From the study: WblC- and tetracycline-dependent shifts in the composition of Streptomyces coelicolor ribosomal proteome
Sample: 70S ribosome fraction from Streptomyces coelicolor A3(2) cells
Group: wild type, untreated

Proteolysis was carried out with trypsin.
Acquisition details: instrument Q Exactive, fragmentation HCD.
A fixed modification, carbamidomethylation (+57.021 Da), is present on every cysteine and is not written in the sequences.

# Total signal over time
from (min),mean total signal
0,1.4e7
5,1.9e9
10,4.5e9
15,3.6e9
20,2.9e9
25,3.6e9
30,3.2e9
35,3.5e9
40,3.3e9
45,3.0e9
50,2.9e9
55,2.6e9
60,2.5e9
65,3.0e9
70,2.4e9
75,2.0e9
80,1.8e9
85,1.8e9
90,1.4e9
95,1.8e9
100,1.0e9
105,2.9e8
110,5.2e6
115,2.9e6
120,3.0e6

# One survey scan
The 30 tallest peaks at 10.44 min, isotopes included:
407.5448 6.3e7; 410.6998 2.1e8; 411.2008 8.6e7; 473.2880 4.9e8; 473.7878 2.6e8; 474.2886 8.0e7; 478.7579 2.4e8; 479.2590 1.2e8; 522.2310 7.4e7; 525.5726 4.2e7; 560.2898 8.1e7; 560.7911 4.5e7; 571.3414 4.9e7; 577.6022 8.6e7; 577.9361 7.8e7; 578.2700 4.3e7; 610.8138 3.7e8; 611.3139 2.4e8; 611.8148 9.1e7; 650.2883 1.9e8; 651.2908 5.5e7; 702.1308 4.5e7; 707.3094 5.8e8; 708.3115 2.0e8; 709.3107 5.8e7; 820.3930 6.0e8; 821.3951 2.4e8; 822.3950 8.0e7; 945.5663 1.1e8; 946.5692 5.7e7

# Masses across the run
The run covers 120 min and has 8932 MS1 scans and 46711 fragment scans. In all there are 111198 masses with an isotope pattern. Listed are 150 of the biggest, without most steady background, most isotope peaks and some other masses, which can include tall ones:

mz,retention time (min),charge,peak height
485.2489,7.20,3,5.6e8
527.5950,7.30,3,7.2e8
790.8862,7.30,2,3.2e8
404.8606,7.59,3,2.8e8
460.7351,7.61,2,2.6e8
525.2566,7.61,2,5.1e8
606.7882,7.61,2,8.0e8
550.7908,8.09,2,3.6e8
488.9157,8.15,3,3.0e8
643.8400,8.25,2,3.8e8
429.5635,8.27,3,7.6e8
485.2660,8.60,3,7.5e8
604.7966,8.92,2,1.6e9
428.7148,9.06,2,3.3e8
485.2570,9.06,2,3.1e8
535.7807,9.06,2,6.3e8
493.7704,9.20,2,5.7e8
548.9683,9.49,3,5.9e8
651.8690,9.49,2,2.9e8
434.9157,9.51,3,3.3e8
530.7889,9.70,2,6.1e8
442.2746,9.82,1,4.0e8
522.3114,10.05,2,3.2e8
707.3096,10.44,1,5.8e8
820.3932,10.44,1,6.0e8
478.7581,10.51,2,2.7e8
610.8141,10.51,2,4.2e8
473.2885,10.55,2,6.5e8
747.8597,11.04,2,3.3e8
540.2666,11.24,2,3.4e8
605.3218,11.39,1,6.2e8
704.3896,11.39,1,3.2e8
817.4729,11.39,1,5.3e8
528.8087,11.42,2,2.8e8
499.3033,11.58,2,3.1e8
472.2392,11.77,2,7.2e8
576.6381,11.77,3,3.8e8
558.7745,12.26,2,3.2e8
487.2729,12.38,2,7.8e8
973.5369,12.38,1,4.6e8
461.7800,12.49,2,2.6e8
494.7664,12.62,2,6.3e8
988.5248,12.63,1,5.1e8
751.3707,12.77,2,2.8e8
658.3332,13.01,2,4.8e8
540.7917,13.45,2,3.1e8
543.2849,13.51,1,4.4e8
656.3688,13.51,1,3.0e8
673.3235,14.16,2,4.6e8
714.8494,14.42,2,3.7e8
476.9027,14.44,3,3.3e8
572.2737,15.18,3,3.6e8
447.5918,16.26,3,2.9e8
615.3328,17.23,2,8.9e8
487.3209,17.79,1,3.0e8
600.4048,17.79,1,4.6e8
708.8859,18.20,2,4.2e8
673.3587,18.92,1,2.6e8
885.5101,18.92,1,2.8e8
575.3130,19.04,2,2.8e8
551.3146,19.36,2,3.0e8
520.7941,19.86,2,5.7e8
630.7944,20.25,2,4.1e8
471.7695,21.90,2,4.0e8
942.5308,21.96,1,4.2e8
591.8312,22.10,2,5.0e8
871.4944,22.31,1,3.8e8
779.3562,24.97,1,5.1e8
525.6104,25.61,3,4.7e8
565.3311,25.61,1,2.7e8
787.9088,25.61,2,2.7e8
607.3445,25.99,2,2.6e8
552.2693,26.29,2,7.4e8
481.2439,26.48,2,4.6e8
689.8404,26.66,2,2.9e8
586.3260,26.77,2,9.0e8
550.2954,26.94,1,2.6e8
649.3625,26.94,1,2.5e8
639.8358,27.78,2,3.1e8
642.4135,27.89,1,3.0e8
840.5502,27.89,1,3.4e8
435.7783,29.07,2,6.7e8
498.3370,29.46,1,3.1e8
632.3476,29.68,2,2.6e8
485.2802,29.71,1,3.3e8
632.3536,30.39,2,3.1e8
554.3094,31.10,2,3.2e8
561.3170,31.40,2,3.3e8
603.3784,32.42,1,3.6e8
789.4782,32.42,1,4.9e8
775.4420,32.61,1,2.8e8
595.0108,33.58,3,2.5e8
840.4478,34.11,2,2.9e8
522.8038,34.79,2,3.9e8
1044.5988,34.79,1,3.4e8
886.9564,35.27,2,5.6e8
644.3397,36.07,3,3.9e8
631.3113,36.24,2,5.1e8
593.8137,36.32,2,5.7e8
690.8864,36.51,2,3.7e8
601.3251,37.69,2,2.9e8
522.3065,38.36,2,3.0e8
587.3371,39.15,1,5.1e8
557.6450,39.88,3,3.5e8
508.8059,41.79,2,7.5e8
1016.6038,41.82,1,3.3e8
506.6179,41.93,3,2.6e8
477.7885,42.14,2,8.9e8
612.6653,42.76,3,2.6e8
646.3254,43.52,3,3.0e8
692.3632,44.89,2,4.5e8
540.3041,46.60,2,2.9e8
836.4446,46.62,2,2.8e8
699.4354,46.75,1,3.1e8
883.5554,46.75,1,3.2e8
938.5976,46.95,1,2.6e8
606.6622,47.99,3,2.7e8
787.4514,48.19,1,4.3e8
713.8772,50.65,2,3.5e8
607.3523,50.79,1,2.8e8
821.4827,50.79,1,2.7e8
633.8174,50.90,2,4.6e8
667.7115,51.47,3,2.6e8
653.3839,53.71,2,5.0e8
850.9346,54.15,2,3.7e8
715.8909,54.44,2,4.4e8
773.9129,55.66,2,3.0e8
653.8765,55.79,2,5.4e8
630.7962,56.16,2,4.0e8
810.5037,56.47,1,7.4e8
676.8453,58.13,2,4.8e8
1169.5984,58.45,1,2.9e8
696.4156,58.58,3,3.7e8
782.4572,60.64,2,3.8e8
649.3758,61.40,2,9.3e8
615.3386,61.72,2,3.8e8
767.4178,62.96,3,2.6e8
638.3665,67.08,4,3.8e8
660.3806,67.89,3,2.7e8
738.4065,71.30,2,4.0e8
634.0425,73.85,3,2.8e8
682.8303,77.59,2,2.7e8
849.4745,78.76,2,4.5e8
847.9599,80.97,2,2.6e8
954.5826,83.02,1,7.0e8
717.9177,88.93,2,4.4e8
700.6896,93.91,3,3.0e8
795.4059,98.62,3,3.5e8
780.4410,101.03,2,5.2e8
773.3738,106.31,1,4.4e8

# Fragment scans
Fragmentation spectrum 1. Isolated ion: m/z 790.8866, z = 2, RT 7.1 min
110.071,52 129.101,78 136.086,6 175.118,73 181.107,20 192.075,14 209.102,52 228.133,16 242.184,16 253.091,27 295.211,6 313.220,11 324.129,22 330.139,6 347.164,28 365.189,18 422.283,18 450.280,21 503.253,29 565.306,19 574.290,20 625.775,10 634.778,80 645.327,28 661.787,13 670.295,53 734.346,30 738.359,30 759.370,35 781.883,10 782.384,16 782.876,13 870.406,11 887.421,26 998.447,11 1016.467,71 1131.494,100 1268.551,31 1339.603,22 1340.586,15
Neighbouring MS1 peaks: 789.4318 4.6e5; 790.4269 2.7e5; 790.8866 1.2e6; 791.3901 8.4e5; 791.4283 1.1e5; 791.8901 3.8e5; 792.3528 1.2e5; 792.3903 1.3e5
Possible identities:
* LKAHDEQNAAGVGDR (high)
Protein: Small ribosomal subunit protein uS17 (rpsQ, Q9L0D1)
Peaks accounted for: immonium H = 110.071, y1 = 175.118, AH-CO internal = 181.107, AH internal = 209.102, AGV internal = 228.133, b2 = 242.184, HD internal = 253.091, b3-H2O = 295.211, b3 = 313.220, AHD internal = 324.129, y3-NH3 = 330.139, y3 = 347.164, a4 = 422.283, b4 = 450.280, y5 = 503.253, b5 = 565.306, y6 = 574.290, y12-H2O^2 = 625.775, y12^2 = 634.778, y7 = 645.327, y13-NH3^2 = 661.787, y13^2 = 670.295, y14^2 = 734.346, y8 = 759.370, precursor-H2O^2 = 781.883, precursor-H2O^2 13C = 782.384, y9-NH3 = 870.406, y9 = 887.421, y10-H2O = 998.447, y10 = 1016.467, y11 = 1131.494, y12 = 1268.551, y13 = 1339.603

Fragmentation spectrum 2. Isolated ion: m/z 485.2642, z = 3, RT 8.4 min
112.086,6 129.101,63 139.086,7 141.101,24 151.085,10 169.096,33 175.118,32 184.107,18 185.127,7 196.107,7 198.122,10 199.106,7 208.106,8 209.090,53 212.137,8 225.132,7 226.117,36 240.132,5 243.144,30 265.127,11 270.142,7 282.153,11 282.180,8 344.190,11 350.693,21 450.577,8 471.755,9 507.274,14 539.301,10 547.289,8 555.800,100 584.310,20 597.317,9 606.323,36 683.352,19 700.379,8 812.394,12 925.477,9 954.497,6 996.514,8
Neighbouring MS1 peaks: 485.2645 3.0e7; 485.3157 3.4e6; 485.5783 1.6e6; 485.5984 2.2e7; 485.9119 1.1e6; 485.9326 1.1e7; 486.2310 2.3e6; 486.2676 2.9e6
Possible identities:
* NKTPALEGSPQRR (high)
Protein: Small ribosomal subunit protein uS12 (rpsL, P0A4A3)
Peaks accounted for: immonium R-NH3 = 112.086, PA-CO internal = 141.101, PA internal = 169.096, y1 = 175.118, AL internal = 185.127, TP internal = 199.106, b2-H2O = 225.132, b2-NH3 = 226.117, b2 = 243.144, TPA internal = 270.142, PAL internal = 282.180, b3 = 344.190, y6^2 = 350.693, y8^2 = 471.755, y9^2 = 507.274, y4-NH3 = 539.301, y10-NH3^2 = 547.289, y10^2 = 555.800, y11-H2O^2 = 597.317, y11^2 = 606.323, y6-NH3 = 683.352, y6 = 700.379, y7-NH3 = 812.394, y8-NH3 = 925.477, y9-NH3 = 996.514

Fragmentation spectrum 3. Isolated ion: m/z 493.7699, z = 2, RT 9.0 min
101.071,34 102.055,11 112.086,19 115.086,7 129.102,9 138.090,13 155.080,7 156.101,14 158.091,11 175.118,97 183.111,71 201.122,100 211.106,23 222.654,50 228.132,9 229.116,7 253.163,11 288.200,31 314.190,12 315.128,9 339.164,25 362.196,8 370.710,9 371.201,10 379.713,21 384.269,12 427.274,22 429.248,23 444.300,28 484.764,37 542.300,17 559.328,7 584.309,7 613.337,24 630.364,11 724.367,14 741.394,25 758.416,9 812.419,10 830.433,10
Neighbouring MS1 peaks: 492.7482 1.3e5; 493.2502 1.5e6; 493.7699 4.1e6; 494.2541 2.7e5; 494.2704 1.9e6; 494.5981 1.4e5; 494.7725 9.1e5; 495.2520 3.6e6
Possible identities:
* EVQADIRR (high)
Protein: Small ribosomal subunit protein uS13 (rpsM, O86773)
Peaks accounted for: immonium Q = 101.071, a1 = 102.055, immonium R-NH3 = 112.086, y1-NH3 = 158.091, y1 = 175.118, a2 = 201.122, b2-H2O = 211.106, VQ internal = 228.132, b2 = 229.116, y2-NH3 = 314.190, QAD internal = 315.128, b3-H2O = 339.164, y6-H2O^2 = 370.710, y6-NH3^2 = 371.201, y6^2 = 379.713, y3-NH3 = 427.274, y7^2 = 429.248, y3 = 444.300, precursor-H2O^2 = 484.764, y4-NH3 = 542.300, y4 = 559.328, y5-NH3 = 613.337, y5 = 630.364, y6-NH3 = 741.394, y6 = 758.416, b7 = 812.419

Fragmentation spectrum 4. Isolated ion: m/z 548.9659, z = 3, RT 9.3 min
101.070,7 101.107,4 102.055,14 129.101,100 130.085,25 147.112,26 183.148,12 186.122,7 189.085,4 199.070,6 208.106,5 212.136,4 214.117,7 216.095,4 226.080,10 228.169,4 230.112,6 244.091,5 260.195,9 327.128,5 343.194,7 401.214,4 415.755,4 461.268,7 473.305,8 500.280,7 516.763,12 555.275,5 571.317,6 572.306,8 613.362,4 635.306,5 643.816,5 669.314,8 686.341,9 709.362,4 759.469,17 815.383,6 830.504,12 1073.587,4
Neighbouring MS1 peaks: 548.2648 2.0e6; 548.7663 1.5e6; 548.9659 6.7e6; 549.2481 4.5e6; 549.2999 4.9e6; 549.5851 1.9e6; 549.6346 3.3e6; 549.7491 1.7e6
Possible identities:
* KVDTQNEAGTKNVIK (high)
Protein: Small ribosomal subunit protein uS19 (rpsS, Q9L0D6)
Peaks accounted for: immonium Q = 101.070, a1 = 101.107, immonium E = 102.055, y1-H2O = 129.101, y1-NH3 = 130.085, y1 = 147.112, NV-CO internal = 186.122, NV internal = 214.117, NE-CO internal = 216.095, NE-H2O internal = 226.080, b2 = 228.169, TQ internal = 230.112, NE internal = 244.091, y2 = 260.195, b3 = 343.194, GTKN internal = 401.214, y8^2 = 415.755, y4 = 473.305, b5-NH3 = 555.275, b12-NH3^2 = 635.306, b12^2 = 643.816, b6-NH3 = 669.314, b6 = 686.341, y13^2 = 709.362, y7 = 759.469, b7 = 815.383, y8 = 830.504, y10 = 1073.587

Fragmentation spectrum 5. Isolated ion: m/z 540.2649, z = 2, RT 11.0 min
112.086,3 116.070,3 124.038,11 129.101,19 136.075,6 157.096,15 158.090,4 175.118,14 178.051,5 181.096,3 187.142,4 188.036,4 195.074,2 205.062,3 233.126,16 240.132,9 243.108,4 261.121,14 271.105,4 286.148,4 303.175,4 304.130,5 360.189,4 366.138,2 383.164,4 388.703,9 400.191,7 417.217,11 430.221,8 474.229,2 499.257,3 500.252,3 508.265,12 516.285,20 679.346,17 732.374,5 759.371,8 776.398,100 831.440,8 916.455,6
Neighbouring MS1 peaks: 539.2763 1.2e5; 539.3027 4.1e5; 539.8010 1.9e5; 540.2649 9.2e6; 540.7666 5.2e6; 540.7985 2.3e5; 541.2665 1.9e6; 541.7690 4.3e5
Possible identities:
* VGM[+15.9949]PYVNQR (high)
Protein: Small ribosomal subunit protein uS2 (rpsB, O31212)
Peaks accounted for: immonium R-NH3 = 112.086, a2 = 129.101, immonium Y = 136.075, b2 = 157.096, y1-NH3 = 158.090, y1 = 175.118, GM[+15.9949] internal = 205.062, PY-CO internal = 233.126, b3-CH4SO = 240.132, NQ internal = 243.108, PY internal = 261.121, y2-NH3 = 286.148, y2 = 303.175, b3 = 304.130, PYV internal = 360.189, y6^2 = 388.703, y3-NH3 = 400.191, y3 = 417.217, PYVN internal = 474.229, y4-NH3 = 499.257, precursor-CH4SO^2 = 508.265, y4 = 516.285, y5 = 679.346, y6-NH3 = 759.371, y6 = 776.398, y8-CH4SO = 916.455

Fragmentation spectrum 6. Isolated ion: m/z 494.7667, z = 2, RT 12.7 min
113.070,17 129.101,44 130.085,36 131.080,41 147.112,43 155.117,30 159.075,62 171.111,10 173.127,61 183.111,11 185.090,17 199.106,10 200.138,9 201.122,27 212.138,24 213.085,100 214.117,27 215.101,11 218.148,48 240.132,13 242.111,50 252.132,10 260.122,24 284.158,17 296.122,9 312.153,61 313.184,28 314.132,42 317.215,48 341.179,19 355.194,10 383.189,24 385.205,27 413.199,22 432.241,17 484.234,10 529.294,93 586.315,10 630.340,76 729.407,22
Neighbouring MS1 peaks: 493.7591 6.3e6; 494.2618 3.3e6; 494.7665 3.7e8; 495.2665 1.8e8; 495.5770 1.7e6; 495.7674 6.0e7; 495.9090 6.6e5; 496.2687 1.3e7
Possible identities:
* TGTVTPDVAK (high)
Protein: Large ribosomal subunit protein uL1 (rplA, P48950)
Peaks accounted for: y1-H2O = 129.101, y1-NH3 = 130.085, a2 = 131.080, y1 = 147.112, b2 = 159.075, VA internal = 171.111, PD-CO internal = 185.090, TP internal = 199.106, y2-H2O = 200.138, y2-NH3 = 201.122, PD internal = 213.085, DV internal = 215.101, y2 = 218.148, b3-H2O = 242.111, b3 = 260.122, TPD-H2O internal = 296.122, PDV internal = 312.153, TPD internal = 314.132, y3 = 317.215, b4-H2O = 341.179, PDVA internal = 383.189, VTPD internal = 413.199, y4 = 432.241, y5 = 529.294, y6 = 630.340, y7 = 729.407

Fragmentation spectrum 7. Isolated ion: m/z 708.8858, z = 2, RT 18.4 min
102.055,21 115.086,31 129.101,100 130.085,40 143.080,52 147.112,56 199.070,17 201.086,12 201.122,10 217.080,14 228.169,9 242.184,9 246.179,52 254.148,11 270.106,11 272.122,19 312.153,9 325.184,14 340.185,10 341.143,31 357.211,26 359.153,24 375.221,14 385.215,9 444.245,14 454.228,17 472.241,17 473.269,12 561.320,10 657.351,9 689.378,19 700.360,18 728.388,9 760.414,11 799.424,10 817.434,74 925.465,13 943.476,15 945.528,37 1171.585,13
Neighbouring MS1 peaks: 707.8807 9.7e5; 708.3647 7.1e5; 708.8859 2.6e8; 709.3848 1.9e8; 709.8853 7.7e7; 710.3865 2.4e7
Possible identities:
* AAESLKGAGASVEVK (high)
Protein: Large ribosomal subunit protein bL12 (rplL, P41102)
Peaks accounted for: immonium E = 102.055, a2 = 115.086, y1-H2O = 129.101, y1-NH3 = 130.085, b2 = 143.080, y1 = 147.112, ES-H2O internal = 199.070, AE internal = 201.086, SL internal = 201.122, ES internal = 217.080, y2-H2O = 228.169, LK internal = 242.184, y2 = 246.179, b3 = 272.122, b4-H2O = 341.143, y3-H2O = 357.211, b4 = 359.153, y3 = 375.221, a5 = 444.245, b5-H2O = 454.228, b5 = 472.241, y10^2 = 473.269, y5 = 561.320, b7 = 657.351, y7 = 689.378, b8 = 728.388, y8 = 760.414, y9-H2O = 799.424, y9 = 817.434, b11-H2O = 925.465, b11 = 943.476, y10 = 945.528, b13 = 1171.585

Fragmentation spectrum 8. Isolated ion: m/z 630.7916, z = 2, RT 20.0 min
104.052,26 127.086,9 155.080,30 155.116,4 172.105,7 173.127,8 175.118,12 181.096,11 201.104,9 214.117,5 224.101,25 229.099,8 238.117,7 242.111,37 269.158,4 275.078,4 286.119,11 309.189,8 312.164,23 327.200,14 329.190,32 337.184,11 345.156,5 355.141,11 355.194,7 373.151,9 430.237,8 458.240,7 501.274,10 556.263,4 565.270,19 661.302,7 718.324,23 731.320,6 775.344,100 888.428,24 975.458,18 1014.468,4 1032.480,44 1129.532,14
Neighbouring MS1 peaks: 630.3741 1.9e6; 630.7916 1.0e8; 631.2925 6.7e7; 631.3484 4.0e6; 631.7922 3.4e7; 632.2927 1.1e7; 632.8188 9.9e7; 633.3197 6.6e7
Possible identities:
* MPGSIGGCATPGR (high)
Protein: Large ribosomal subunit protein uL3 (rplC, Q9L0E0)
Peaks accounted for: immonium M = 104.052, PG-CO internal = 127.086, PG internal = 155.080, y1 = 175.118, a2 = 201.104, PGS-H2O internal = 224.101, b2 = 229.099, PGS internal = 242.111, GGC internal = 275.078, b3 = 286.119, y3-NH3 = 312.164, y3 = 329.190, a4 = 345.156, b4-H2O = 355.141, PGSI internal = 355.194, b4 = 373.151, y4 = 430.237, y5 = 501.274, y12-H2O^2 = 556.263, y12^2 = 565.270, y6 = 661.302, y7 = 718.324, y8 = 775.344, y9 = 888.428, y10 = 975.458, y11-H2O = 1014.468, y11 = 1032.480, y12 = 1129.532

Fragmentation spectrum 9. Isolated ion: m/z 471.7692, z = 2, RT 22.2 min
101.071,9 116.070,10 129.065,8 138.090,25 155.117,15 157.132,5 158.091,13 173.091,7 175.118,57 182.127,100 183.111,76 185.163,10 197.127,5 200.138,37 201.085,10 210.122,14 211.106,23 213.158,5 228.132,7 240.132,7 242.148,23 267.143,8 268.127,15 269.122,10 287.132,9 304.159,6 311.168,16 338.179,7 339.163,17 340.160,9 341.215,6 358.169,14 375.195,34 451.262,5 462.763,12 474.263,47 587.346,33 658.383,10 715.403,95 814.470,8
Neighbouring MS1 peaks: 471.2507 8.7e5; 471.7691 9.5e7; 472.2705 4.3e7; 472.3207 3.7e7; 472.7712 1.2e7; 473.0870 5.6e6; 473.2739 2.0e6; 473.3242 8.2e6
Possible identities:
* QVGALVAER (high)
Protein: Large ribosomal subunit protein uL18 (rplR, P46788)
Peaks accounted for: a1 = 101.071, GA internal = 129.065, y1-NH3 = 158.091, AE-CO internal = 173.091, y1 = 175.118, LV-CO internal = 185.163, a2 = 200.138, AE internal = 201.085, b2-H2O = 210.122, b2-NH3 = 211.106, LV internal = 213.158, b2 = 228.132, GAL internal = 242.148, b3-H2O = 267.143, b3-NH3 = 268.127, y2-NH3 = 287.132, y2 = 304.159, b4-H2O = 338.179, b4-NH3 = 339.163, VGAL internal = 341.215, y3-NH3 = 358.169, y3 = 375.195, b5-H2O = 451.262, precursor-H2O^2 = 462.763, y4 = 474.263, y5 = 587.346, y6 = 658.383, y7 = 715.403, y8 = 814.470

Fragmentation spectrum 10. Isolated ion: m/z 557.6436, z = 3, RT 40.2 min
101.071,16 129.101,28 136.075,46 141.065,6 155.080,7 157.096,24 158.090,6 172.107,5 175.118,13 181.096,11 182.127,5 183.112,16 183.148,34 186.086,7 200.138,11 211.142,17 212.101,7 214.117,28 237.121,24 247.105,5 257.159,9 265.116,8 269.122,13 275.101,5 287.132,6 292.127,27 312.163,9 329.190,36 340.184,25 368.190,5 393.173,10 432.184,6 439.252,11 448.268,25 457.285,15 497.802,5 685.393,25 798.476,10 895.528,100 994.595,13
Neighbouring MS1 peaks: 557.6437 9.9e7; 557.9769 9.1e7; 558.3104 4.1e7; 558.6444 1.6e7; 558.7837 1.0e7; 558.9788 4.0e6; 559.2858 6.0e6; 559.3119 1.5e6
Possible identities:
* VGGATYQVPIEVKPGR (high)
Protein: Small ribosomal subunit protein uS7 (rspG, Q9L0K4)
Peaks accounted for: immonium Q = 101.071, a2 = 129.101, immonium Y = 136.075, PG internal = 155.080, b2 = 157.096, y1-NH3 = 158.090, y1 = 175.118, PI-CO internal = 183.148, GGA internal = 186.086, PI internal = 211.142, b3 = 214.117, TY-CO internal = 237.121, TY-H2O internal = 247.105, TY internal = 265.116, GGAT internal = 287.132, YQ internal = 292.127, y3-NH3 = 312.163, y3 = 329.190, PIE internal = 340.184, b5-H2O = 368.190, TYQ internal = 393.173, VPIE internal = 439.252, y8^2 = 448.268, y4 = 457.285, y9^2 = 497.802, y6 = 685.393, y7 = 798.476, y8 = 895.528, y9 = 994.595

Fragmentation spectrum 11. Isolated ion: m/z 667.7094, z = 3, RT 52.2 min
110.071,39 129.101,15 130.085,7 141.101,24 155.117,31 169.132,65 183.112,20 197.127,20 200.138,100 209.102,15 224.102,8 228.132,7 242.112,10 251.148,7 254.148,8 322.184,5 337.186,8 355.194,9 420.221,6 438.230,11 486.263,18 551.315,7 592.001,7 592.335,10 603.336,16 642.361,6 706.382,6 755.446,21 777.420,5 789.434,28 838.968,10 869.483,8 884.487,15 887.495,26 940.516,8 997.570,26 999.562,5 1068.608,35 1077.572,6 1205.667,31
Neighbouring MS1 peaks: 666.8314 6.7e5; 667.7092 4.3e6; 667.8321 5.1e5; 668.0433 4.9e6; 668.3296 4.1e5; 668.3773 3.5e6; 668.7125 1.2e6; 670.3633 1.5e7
Possible identities:
* NIPVGTTIHAIELRPGGGAK (high)
Protein: Large ribosomal subunit protein uL2 (rplB, Q9L0D7)
Peaks accounted for: immonium H = 110.071, y1-H2O = 129.101, y1-NH3 = 130.085, PV-CO internal = 169.132, PV internal = 197.127, a2 = 200.138, HA internal = 209.102, b2 = 228.132, IH internal = 251.148, PVG internal = 254.148, IHA internal = 322.184, PVGT internal = 355.194, y6 = 486.263, y18^3 = 592.001, y18^3 13C = 592.335, y12^2 = 603.336, y7 = 642.361, y8 = 755.446, y16^2 = 789.434, y17^2 = 838.968, y9 = 884.487, y18^2 = 887.495, y10 = 997.570, y11 = 1068.608, y12 = 1205.667

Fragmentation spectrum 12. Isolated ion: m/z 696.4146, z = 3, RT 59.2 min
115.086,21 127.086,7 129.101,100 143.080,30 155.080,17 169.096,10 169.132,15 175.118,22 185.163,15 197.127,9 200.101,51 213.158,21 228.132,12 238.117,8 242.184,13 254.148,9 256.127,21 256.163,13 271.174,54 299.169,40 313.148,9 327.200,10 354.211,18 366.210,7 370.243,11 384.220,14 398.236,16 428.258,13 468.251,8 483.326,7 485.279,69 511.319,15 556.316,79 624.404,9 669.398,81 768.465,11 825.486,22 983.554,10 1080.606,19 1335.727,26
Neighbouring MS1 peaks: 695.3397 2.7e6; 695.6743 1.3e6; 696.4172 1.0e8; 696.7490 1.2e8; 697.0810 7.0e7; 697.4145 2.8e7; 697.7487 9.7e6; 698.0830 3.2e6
Possible identities:
* AAGVVLLKPASPGTGVIAGGPVR (high)
Protein: Small ribosomal subunit protein uS5 (rpsE, P46790)
Peaks accounted for: a2 = 115.086, PG-CO internal = 127.086, b2 = 143.080, PG internal = 155.080, PA internal = 169.096, PV-CO internal = 169.132, y1 = 175.118, VL-CO internal = 185.163, PV internal = 197.127, b3 = 200.101, VL internal = 213.158, AGV internal = 228.132, PAS-H2O internal = 238.117, LK internal = 242.184, GPV internal = 254.148, PAS internal = 256.127, GVV internal = 256.163, a4 = 271.174, b4 = 299.169, ASPG internal = 313.148, AGVV internal = 327.200, y3-NH3 = 354.211, a5 = 370.243, KPAS internal = 384.220, b5 = 398.236, y4 = 428.258, y5-NH3 = 468.251, a6 = 483.326, y5 = 485.279, b6 = 511.319, y6 = 556.316, b7 = 624.404, y7 = 669.398, y8 = 768.465, y9 = 825.486, y11 = 983.554, y12 = 1080.606, y15 = 1335.727

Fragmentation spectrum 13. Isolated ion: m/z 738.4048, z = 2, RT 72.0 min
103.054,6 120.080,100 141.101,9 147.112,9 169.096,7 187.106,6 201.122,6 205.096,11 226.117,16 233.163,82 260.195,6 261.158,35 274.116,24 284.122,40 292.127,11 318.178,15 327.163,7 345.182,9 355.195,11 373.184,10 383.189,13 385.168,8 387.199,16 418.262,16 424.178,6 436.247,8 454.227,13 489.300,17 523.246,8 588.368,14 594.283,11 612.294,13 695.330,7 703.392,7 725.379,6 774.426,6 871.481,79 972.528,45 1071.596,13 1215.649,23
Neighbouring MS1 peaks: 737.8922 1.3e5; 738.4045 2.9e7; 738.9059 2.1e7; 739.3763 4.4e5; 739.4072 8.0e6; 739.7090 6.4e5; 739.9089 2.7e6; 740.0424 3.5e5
Possible identities:
* LFGSVTPADVASAIK (high)
Protein: Large ribosomal subunit protein bL9 (rplI, Q9X8U5)
Peaks accounted for: immonium F = 120.080, PA-CO internal = 141.101, y1 = 147.112, PA internal = 169.096, SV internal = 187.106, VT internal = 201.122, FG internal = 205.096, a2 = 233.163, y2 = 260.195, b2 = 261.158, FGS-H2O internal = 274.116, PAD internal = 284.122, FGS internal = 292.127, b3 = 318.178, PADV internal = 383.189, TPAD internal = 385.168, b4-H2O = 387.199, y4 = 418.262, y9^2 = 436.247, PADVA internal = 454.227, y5 = 489.300, y6 = 588.368, y7 = 703.392, y8 = 774.426, y9 = 871.481, y10 = 972.528, y11 = 1071.596, y13 = 1215.649

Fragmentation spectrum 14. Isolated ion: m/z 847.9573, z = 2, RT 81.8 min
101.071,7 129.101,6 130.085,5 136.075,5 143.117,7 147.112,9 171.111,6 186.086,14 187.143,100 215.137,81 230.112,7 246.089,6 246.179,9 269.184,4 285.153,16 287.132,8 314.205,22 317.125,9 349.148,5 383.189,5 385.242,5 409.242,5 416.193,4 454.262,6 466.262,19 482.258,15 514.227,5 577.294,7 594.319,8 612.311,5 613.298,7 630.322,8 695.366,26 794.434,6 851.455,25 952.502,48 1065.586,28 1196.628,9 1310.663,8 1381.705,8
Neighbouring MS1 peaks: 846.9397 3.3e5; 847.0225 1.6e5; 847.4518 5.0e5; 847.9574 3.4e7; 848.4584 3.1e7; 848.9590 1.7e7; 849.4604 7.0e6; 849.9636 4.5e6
Possible identities:
* TLVANMITGVTQGYVK (high)
Protein: Large ribosomal subunit protein uL6 (rplF, P46786)
Peaks accounted for: immonium Q = 101.071, y1-H2O = 129.101, y1-NH3 = 130.085, immonium Y = 136.075, VA-CO internal = 143.117, y1 = 147.112, VA internal = 171.111, AN internal = 186.086, a2 = 187.143, b2 = 215.137, TQ internal = 230.112, NM internal = 246.089, y2 = 246.179, VAN internal = 285.153, TQG internal = 287.132, b3 = 314.205, ANM internal = 317.125, QGY internal = 349.148, b4 = 385.242, y3 = 409.242, VANM internal = 416.193, y4 = 466.262, b5-NH3 = 482.258, y5-NH3 = 577.294, y5 = 594.319, b6-H2O = 612.311, b6-NH3 = 613.298, b6 = 630.322, y6 = 695.366, y7 = 794.434, y8 = 851.455, y9 = 952.502, y10 = 1065.586, y11 = 1196.628, y12 = 1310.663, y13 = 1381.705

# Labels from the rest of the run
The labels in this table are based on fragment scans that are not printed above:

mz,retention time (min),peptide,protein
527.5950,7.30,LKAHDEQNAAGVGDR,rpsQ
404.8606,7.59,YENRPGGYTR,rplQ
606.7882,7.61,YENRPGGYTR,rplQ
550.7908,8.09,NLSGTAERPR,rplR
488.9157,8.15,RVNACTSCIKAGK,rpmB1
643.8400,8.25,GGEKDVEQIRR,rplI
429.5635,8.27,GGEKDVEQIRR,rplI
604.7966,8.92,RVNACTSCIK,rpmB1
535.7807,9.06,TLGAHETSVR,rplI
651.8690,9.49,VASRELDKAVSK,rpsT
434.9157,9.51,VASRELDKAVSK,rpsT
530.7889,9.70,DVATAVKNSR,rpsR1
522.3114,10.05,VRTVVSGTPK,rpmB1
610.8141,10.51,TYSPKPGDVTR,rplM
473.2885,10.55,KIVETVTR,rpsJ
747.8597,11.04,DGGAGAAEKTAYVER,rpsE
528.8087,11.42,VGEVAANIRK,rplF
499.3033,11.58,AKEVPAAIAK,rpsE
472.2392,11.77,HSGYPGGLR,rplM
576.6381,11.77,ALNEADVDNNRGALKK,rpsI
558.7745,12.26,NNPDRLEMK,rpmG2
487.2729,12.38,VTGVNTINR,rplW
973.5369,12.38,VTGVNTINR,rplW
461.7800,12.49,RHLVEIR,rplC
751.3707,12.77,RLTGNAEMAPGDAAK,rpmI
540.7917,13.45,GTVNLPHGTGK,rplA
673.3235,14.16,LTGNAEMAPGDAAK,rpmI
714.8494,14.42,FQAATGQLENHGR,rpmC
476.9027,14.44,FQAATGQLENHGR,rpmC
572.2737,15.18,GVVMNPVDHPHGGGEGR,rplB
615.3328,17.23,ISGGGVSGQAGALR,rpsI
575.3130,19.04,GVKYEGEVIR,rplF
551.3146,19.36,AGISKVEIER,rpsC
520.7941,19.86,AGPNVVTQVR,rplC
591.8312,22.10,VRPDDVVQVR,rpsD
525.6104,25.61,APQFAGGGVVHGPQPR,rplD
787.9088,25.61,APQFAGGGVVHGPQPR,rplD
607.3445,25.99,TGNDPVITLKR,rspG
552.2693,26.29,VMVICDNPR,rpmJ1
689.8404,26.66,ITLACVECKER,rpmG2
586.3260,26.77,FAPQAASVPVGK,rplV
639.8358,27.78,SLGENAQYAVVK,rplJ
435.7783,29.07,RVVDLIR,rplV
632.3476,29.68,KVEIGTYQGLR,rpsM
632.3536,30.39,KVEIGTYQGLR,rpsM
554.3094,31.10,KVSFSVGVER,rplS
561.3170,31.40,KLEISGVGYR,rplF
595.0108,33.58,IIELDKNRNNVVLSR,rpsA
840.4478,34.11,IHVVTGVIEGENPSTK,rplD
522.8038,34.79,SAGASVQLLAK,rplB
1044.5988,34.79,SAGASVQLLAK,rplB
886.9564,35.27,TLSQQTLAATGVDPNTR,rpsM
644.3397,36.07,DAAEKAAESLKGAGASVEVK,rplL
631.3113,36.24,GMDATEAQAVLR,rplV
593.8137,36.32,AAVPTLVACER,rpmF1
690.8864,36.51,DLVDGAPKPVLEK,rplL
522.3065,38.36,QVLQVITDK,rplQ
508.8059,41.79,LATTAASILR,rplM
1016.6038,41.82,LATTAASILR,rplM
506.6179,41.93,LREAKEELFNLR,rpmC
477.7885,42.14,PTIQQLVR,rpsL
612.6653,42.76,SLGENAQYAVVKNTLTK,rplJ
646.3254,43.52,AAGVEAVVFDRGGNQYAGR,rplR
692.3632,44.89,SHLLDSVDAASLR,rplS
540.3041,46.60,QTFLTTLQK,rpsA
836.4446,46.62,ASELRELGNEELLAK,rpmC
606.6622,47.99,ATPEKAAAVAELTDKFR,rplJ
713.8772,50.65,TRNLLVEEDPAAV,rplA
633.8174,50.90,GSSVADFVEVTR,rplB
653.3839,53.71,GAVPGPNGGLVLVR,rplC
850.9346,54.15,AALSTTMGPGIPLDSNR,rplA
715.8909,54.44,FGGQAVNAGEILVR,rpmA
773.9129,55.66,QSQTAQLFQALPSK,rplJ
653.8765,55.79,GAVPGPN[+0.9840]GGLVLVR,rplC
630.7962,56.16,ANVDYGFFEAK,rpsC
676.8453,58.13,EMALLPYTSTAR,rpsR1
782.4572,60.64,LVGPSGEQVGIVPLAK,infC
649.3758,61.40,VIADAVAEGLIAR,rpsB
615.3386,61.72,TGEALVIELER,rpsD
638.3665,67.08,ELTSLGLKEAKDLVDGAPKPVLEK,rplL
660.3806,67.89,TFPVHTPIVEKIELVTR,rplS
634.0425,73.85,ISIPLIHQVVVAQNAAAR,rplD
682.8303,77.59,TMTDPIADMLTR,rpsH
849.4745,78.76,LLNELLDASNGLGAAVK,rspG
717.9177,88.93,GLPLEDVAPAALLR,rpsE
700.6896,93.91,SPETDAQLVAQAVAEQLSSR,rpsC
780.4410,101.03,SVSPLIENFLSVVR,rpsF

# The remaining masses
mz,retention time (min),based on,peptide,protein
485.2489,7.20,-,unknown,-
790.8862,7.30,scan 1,LKAHDEQNAAGVGDR,rpsQ
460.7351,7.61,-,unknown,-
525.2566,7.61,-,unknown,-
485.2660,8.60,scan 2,NKTPALEGSPQRR,rpsL
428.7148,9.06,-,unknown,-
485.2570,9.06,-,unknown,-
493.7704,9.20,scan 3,EVQADIRR,rpsM
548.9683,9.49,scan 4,KVDTQNEAGTKNVIK,rpsS
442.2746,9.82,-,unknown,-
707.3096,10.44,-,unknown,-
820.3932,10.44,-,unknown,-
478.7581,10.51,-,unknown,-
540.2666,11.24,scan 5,VGM[+15.9949]PYVNQR,rpsB
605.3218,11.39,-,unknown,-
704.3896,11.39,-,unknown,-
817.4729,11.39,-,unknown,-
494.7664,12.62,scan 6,TGTVTPDVAK,rplA
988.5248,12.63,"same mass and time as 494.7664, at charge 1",TGTVTPDVAK,rplA
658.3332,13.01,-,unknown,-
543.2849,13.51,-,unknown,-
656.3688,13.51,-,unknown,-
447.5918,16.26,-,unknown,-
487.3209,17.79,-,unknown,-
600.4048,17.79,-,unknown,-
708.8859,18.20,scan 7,AAESLKGAGASVEVK,rplL
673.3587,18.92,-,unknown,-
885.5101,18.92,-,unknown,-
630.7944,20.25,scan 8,MPGSIGGCATPGR,rplC
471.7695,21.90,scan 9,QVGALVAER,rplR
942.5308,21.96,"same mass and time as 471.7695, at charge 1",QVGALVAER,rplR
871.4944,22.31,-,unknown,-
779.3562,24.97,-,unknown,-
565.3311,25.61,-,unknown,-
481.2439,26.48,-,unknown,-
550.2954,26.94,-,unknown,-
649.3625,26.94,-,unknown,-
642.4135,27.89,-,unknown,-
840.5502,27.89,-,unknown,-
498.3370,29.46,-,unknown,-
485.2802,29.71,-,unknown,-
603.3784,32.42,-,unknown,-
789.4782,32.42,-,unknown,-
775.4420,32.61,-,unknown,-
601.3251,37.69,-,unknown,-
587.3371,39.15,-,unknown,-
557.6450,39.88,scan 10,VGGATYQVPIEVKPGR,rspG
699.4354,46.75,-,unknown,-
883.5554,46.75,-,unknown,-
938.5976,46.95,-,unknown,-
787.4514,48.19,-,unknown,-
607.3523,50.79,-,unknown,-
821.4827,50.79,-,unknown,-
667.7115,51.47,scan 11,NIPVGTTIHAIELRPGGGAK,rplB
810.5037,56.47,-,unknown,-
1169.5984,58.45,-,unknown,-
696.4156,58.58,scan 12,AAGVVLLKPASPGTGVIAGGPVR,rpsE
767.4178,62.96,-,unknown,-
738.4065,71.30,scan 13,LFGSVTPADVASAIK,rplI
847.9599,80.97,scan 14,TLVANMITGVTQGYVK,rplF
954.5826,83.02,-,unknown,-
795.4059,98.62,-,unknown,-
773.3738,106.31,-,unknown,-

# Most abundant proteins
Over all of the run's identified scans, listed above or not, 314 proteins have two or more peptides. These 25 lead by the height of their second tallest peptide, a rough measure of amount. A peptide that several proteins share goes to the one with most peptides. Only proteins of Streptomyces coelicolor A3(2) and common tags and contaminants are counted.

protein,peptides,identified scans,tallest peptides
"Small ribosomal subunit protein uS12 (rpsL, P0A4A3)",21,99,8.9e8 7.5e8 2.3e8
"Large ribosomal subunit protein uL13 (rplM, Q53874)",15,86,7.5e8 7.2e8 4.2e8
"Large ribosomal subunit protein uL22 (rplV, Q9L0D5)",12,72,9.0e8 6.7e8 5.1e8
"Large ribosomal subunit protein bL9 (rplI, Q9X8U5)",31,157,7.6e8 6.3e8 4.0e8
"Small ribosomal subunit protein uS13 (rpsM, O86773)",24,69,5.7e8 5.6e8 3.1e8
"Large ribosomal subunit protein uL3 (rplC, Q9L0E0)",29,305,5.7e8 5.4e8 4.1e8
"Small ribosomal subunit protein bS18A (rpsR1, P66470)",14,47,6.1e8 4.8e8 5.6e7
"Small ribosomal subunit protein uS10 (rpsJ, P66337)",19,74,6.5e8 4.4e8 2.7e8
"Large ribosomal subunit protein bL12 (rplL, P41102)",26,189,4.2e8 3.9e8 3.8e8
"Large ribosomal subunit protein uL2 (rplB, Q9L0D7)",38,184,4.6e8 3.9e8 3.6e8
"Small ribosomal subunit protein uS4 (rpsD, Q9KXP5)",34,195,5.0e8 3.8e8 2.6e8
"Small ribosomal subunit protein uS9 (rpsI, Q53875)",17,63,8.9e8 3.8e8 1.7e8
"Large ribosomal subunit protein uL1 (rplA, P48950)",35,281,6.3e8 3.7e8 3.5e8
"Small ribosomal subunit protein uS5 (rpsE, P46790)",27,136,4.4e8 3.7e8 3.3e8
"Large ribosomal subunit protein uL18 (rplR, P46788)",17,75,4.0e8 3.6e8 3.0e8
"Small ribosomal subunit protein uS7 (rspG, Q9L0K4)",29,121,4.5e8 3.5e8 2.6e8
"Small ribosomal subunit protein uS2 (rpsB, O31212)",37,248,9.3e8 3.4e8 2.1e8
"Large ribosomal subunit protein bL19 (rplS, P0A477)",18,105,4.5e8 3.2e8 2.7e8
"Large ribosomal subunit protein bL28A (rpmB1, Q9ZBR5)",13,28,1.6e9 3.2e8 3.0e8
"Large ribosomal subunit protein uL10 (rplJ, P41103)",36,187,3.1e8 3.0e8 2.7e8
"Small ribosomal subunit protein uS3 (rpsC, Q9L0D4)",58,136,4.0e8 3.0e8 3.0e8
"Large ribosomal subunit protein bL17 (rplQ, O86775)",21,87,8.0e8 3.0e8 2.2e8
"Large ribosomal subunit protein uL4 (rplD, Q9L0D9)",22,255,4.7e8 2.9e8 2.8e8
"Large ribosomal subunit protein bL33B (rpmG2, P66233)",5,22,3.2e8 2.9e8 1.5e8
"Large ribosomal subunit protein uL6 (rplF, P46786)",31,131,3.3e8 2.8e8 2.8e8

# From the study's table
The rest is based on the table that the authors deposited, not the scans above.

## Tetracycline-induced changes in 70S ribosome-associated proteins of wild-type Streptomyces coelicolor

Tetracycline binds the 30S ribosomal subunit and blocks aminoacyl-tRNA from entering the A site. In Streptomyces coelicolor, sub-inhibitory antibiotic stress induces the transcription factor WblC (WhiB7), which raises intrinsic resistance to translation inhibitors. Wild-type cells in early exponential growth were treated with 0.25 µg/ml tetracycline for 2 h or left untreated, and 70S ribosomes were purified on sucrose gradients.

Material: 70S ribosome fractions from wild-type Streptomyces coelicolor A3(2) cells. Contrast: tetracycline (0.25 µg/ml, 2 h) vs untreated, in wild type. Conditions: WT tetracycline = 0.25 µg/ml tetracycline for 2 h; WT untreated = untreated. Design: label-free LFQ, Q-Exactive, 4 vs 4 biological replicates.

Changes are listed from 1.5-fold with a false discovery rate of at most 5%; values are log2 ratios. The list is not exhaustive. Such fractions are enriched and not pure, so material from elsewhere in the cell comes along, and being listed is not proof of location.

Of 390 proteins tested, 51 were higher and 39 lower in “WT tetracycline” than in “WT untreated”.

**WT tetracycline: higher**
Prokaryotic-type class I peptide chain release factors domain-containing protein (SCO4278): +6.3, 4/4 agree; GTPase HflX (hflX): +3.1, 4/4 agree; RNA-binding S4 domain-containing protein (SCO1991): +2.4, 4/4 agree; PhoH-like protein (SCO2532): +2.2, 4/4 agree; DUF503 domain-containing protein (SCO5707): +2.1, 4/4 agree; Putative lipoprotein SCO4651 (SCO4651): +2.0, 4/4 agree; Probable helicase HelY (SCO1631): +1.9, 4/4 agree; Ribosome hibernation promoting factor (hpf): +1.8, 4/4 agree; ABC transporter (SCO2463): +1.7, 4/4 agree; Cyclopropane-fatty-acyl-phospholipid synthase (SCO3091): +1.6, 4/4 agree; Heparin-binding hemagglutinin (SCO4199): +1.6, 4/4 agree; PspA/IM30 family protein (SCO2168): +1.5, 4/4 agree; ATP-dependent DNA helicase RecG (SCO5566): +1.5, 3/3 agree.
Metallo-beta-lactamase domain-containing protein (SCO6776): +1.4, 4/4 agree; Uncharacterized protein (SCO1123): +1.4, 4/4 agree; Glycosyl transferase (SCO2318): +1.4, 4/4 agree; Secreted protein (SCO0736): +1.4, 4/4 agree; GTPase Der (der): +1.3, 4/4 agree; Secreted protein (SCO2461): +1.2, 4/4 agree; RNA helicase (hrpA): +1.2, 4/4 agree; Acyltransferase (SCO1526): +1.2, 4/4 agree; Nitroreductase family deazaflavin-dependent oxidoreductase (SCO7200): +1.1, 4/4 agree; FAD-dependent oxidoreductase (SCO5857): +1.1, 4/4 agree; Ribosome-binding factor A (rbfA): +1.0, 4/4 agree; Membrane protein (SCO2900): +0.9, 4/4 agree; Hydrolase (SCO3566): +0.9, 4/4 agree.
DAGKc domain-containing protein (SCO5241): +0.9, 4/4 agree; Membrane protein (SCO3862): +0.9, 4/4 agree; ABC-type polar-amino-acid transporter (gluA): +0.8, 4/4 agree; Phytoene dehydrogenase (SCO6762): +0.8, 4/4 agree; Deoxyribose-phosphate aldolase (SCO4914): +0.8, 4/4 agree; Hydrogenase (SCO1073): +0.8, 4/4 agree; Hydrolase (SCO5172): +0.8, 4/4 agree; Acyltransferase (SCO1566): +0.8, 4/4 agree; phosphatidyl-myo-inositol dimannoside synthase (SCO2132): +0.8, 4/4 agree; Secreted protein (SCO2837): +0.8, 4/4 agree; SsrA-binding protein (smpB): +0.7, 4/4 agree; Ribonuclease 3 (rnc): +0.7, 4/4 agree; Pyridoxal 5'-phosphate synthase subunit PdxS (pdxS): +0.7, 4/4 agree.
ABC transporter ATP-binding protein (SCO3089): +0.7, 4/4 agree; UvrABC system protein A (uvrA): +0.7, 4/4 agree; Uncharacterized protein (SCO7718): +0.7, 4/4 agree; Phosphoglycerate mutase (SCO4470): +0.7, 4/4 agree; Endonuclease/exonuclease/phosphatase domain-containing protein (SCO2125): +0.6, 4/4 agree; Demethylmenaquinone methyltransferase (menG): +0.6, 4/4 agree.

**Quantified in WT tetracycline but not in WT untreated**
TROVE domain-containing protein (SCO1905): 4/4 replicates; ATP/GTP binding protein (SCO6529): 4/4 replicates; Putative metallopeptidase domain-containing protein (SCO6530): 4/4 replicates; 3'-phosphate/5'-hydroxy nucleic acid ligase (SCO3299): 4/4 replicates; ABC transporter (SCO6720): 4/4 replicates; ABC transporter transmembrane subunit (SCO1147): 4/4 replicates.

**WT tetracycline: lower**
Alkyl hydroperoxide reductase C (ahpC): -2.1, 2/2 agree; Isocitrate dehydrogenase [NADP] (idh): -1.7, 4/4 agree; succinate dehydrogenase (SCO0923): -1.7, 4/4 agree; Succinate--CoA ligase [ADP-forming] subunit beta 1 (sucC1): -1.6, 4/4 agree; PTS system N-acetylglucosamine-specific EIIC component (nagE2): -1.5, 4/4 agree; Membrane protein (SCO4128): -1.3, 4/4 agree; Glycine dehydrogenase (decarboxylating) (gcvP): -1.2, 4/4 agree; Glyceraldehyde-3-phosphate dehydrogenase (gap): -1.2, 4/4 agree; L-glutamate gamma-semialdehyde dehydrogenase (SCO5520): -1.2, 4/4 agree; Aconitate hydratase (sacA): -1.1, 3/3 agree; Fructose-specific permease (SCO3196): -1.1, 4/4 agree; Elongation factor Ts (tsf): -1.1, 4/4 agree; Transketolase (tktA1): -1.1, 4/4 agree; Succinate dehydrogenase iron-sulfur subunit (dhsB): -1.1, 4/4 agree; Aldehyde dehydrogenase (SCO4912): -1.0, 4/4 agree; Glycine betaine ABC transport system ATP-binding protein (SCO4830): -1.0, 4/4 agree; CTP synthase (pyrG): -1.0, 4/4 agree; Uncharacterized protein (SCO5203): -1.0, 4/4 agree.
Enolase 1 (eno1): -1.0, 4/4 agree; Trigger factor (tig): -0.9, 4/4 agree; RNA polymerase principal sigma factor HrdB (hrdB): -0.9, 4/4 agree; Uncharacterized protein (SCO3897): -0.9, 4/4 agree; Lipoprotein (SCO1557): -0.9, 4/4 agree; Dihydrolipoyl dehydrogenase (pdhL): -0.8, 4/4 agree; Succinate--CoA ligase [ADP-forming] subunit alpha (sucD): -0.8, 3/3 agree; ATP synthase subunit delta (atpH): -0.8, 4/4 agree; Peptidoglycan D,D-transpeptidase PbpA (SCO4013): -0.8, 4/4 agree; Secreted protein (SCO3966): -0.7, 4/4 agree; ATP synthase subunit beta (atpD): -0.7, 4/4 agree; Secreted protein (SCO7657): -0.7, 4/4 agree; histidine kinase (cvnA2): -0.7, 4/4 agree; Elongation factor Tu-1 (tuf1): -0.7, 4/4 agree; BldKB, putative ABC transport system lipoprotein (bldKB): -0.7, 4/4 agree; Chaperonin GroEL 2 (groEL2): -0.7, 4/4 agree; Multifunctional 2-oxoglutarate metabolism enzyme (SCO5281): -0.7, 4/4 agree; ATP synthase subunit alpha (atpA): -0.7, 4/4 agree.
Lipoprotein (SCO2275): -0.6, 4/4 agree; Exopolysaccharide phosphotransferase SCO2592 (SCO2592): -0.6, 4/4 agree; ATP synthase subunit b (atpF): -0.6, 4/4 agree.

Among the proteins that rise are ribosome-associated factors: the ribosome-splitting GTPase HflX, the hibernation factor Hpf, the assembly factors RbfA and Der, and the release-factor-domain protein SCO4278, which shows the largest increase. The proteins that fall include cytoplasmic enzymes of glycolysis and the TCA cycle, along with AhpC, trigger factor, EF-Ts and GroEL. This may reflect differing cytoplasmic carryover into the fraction.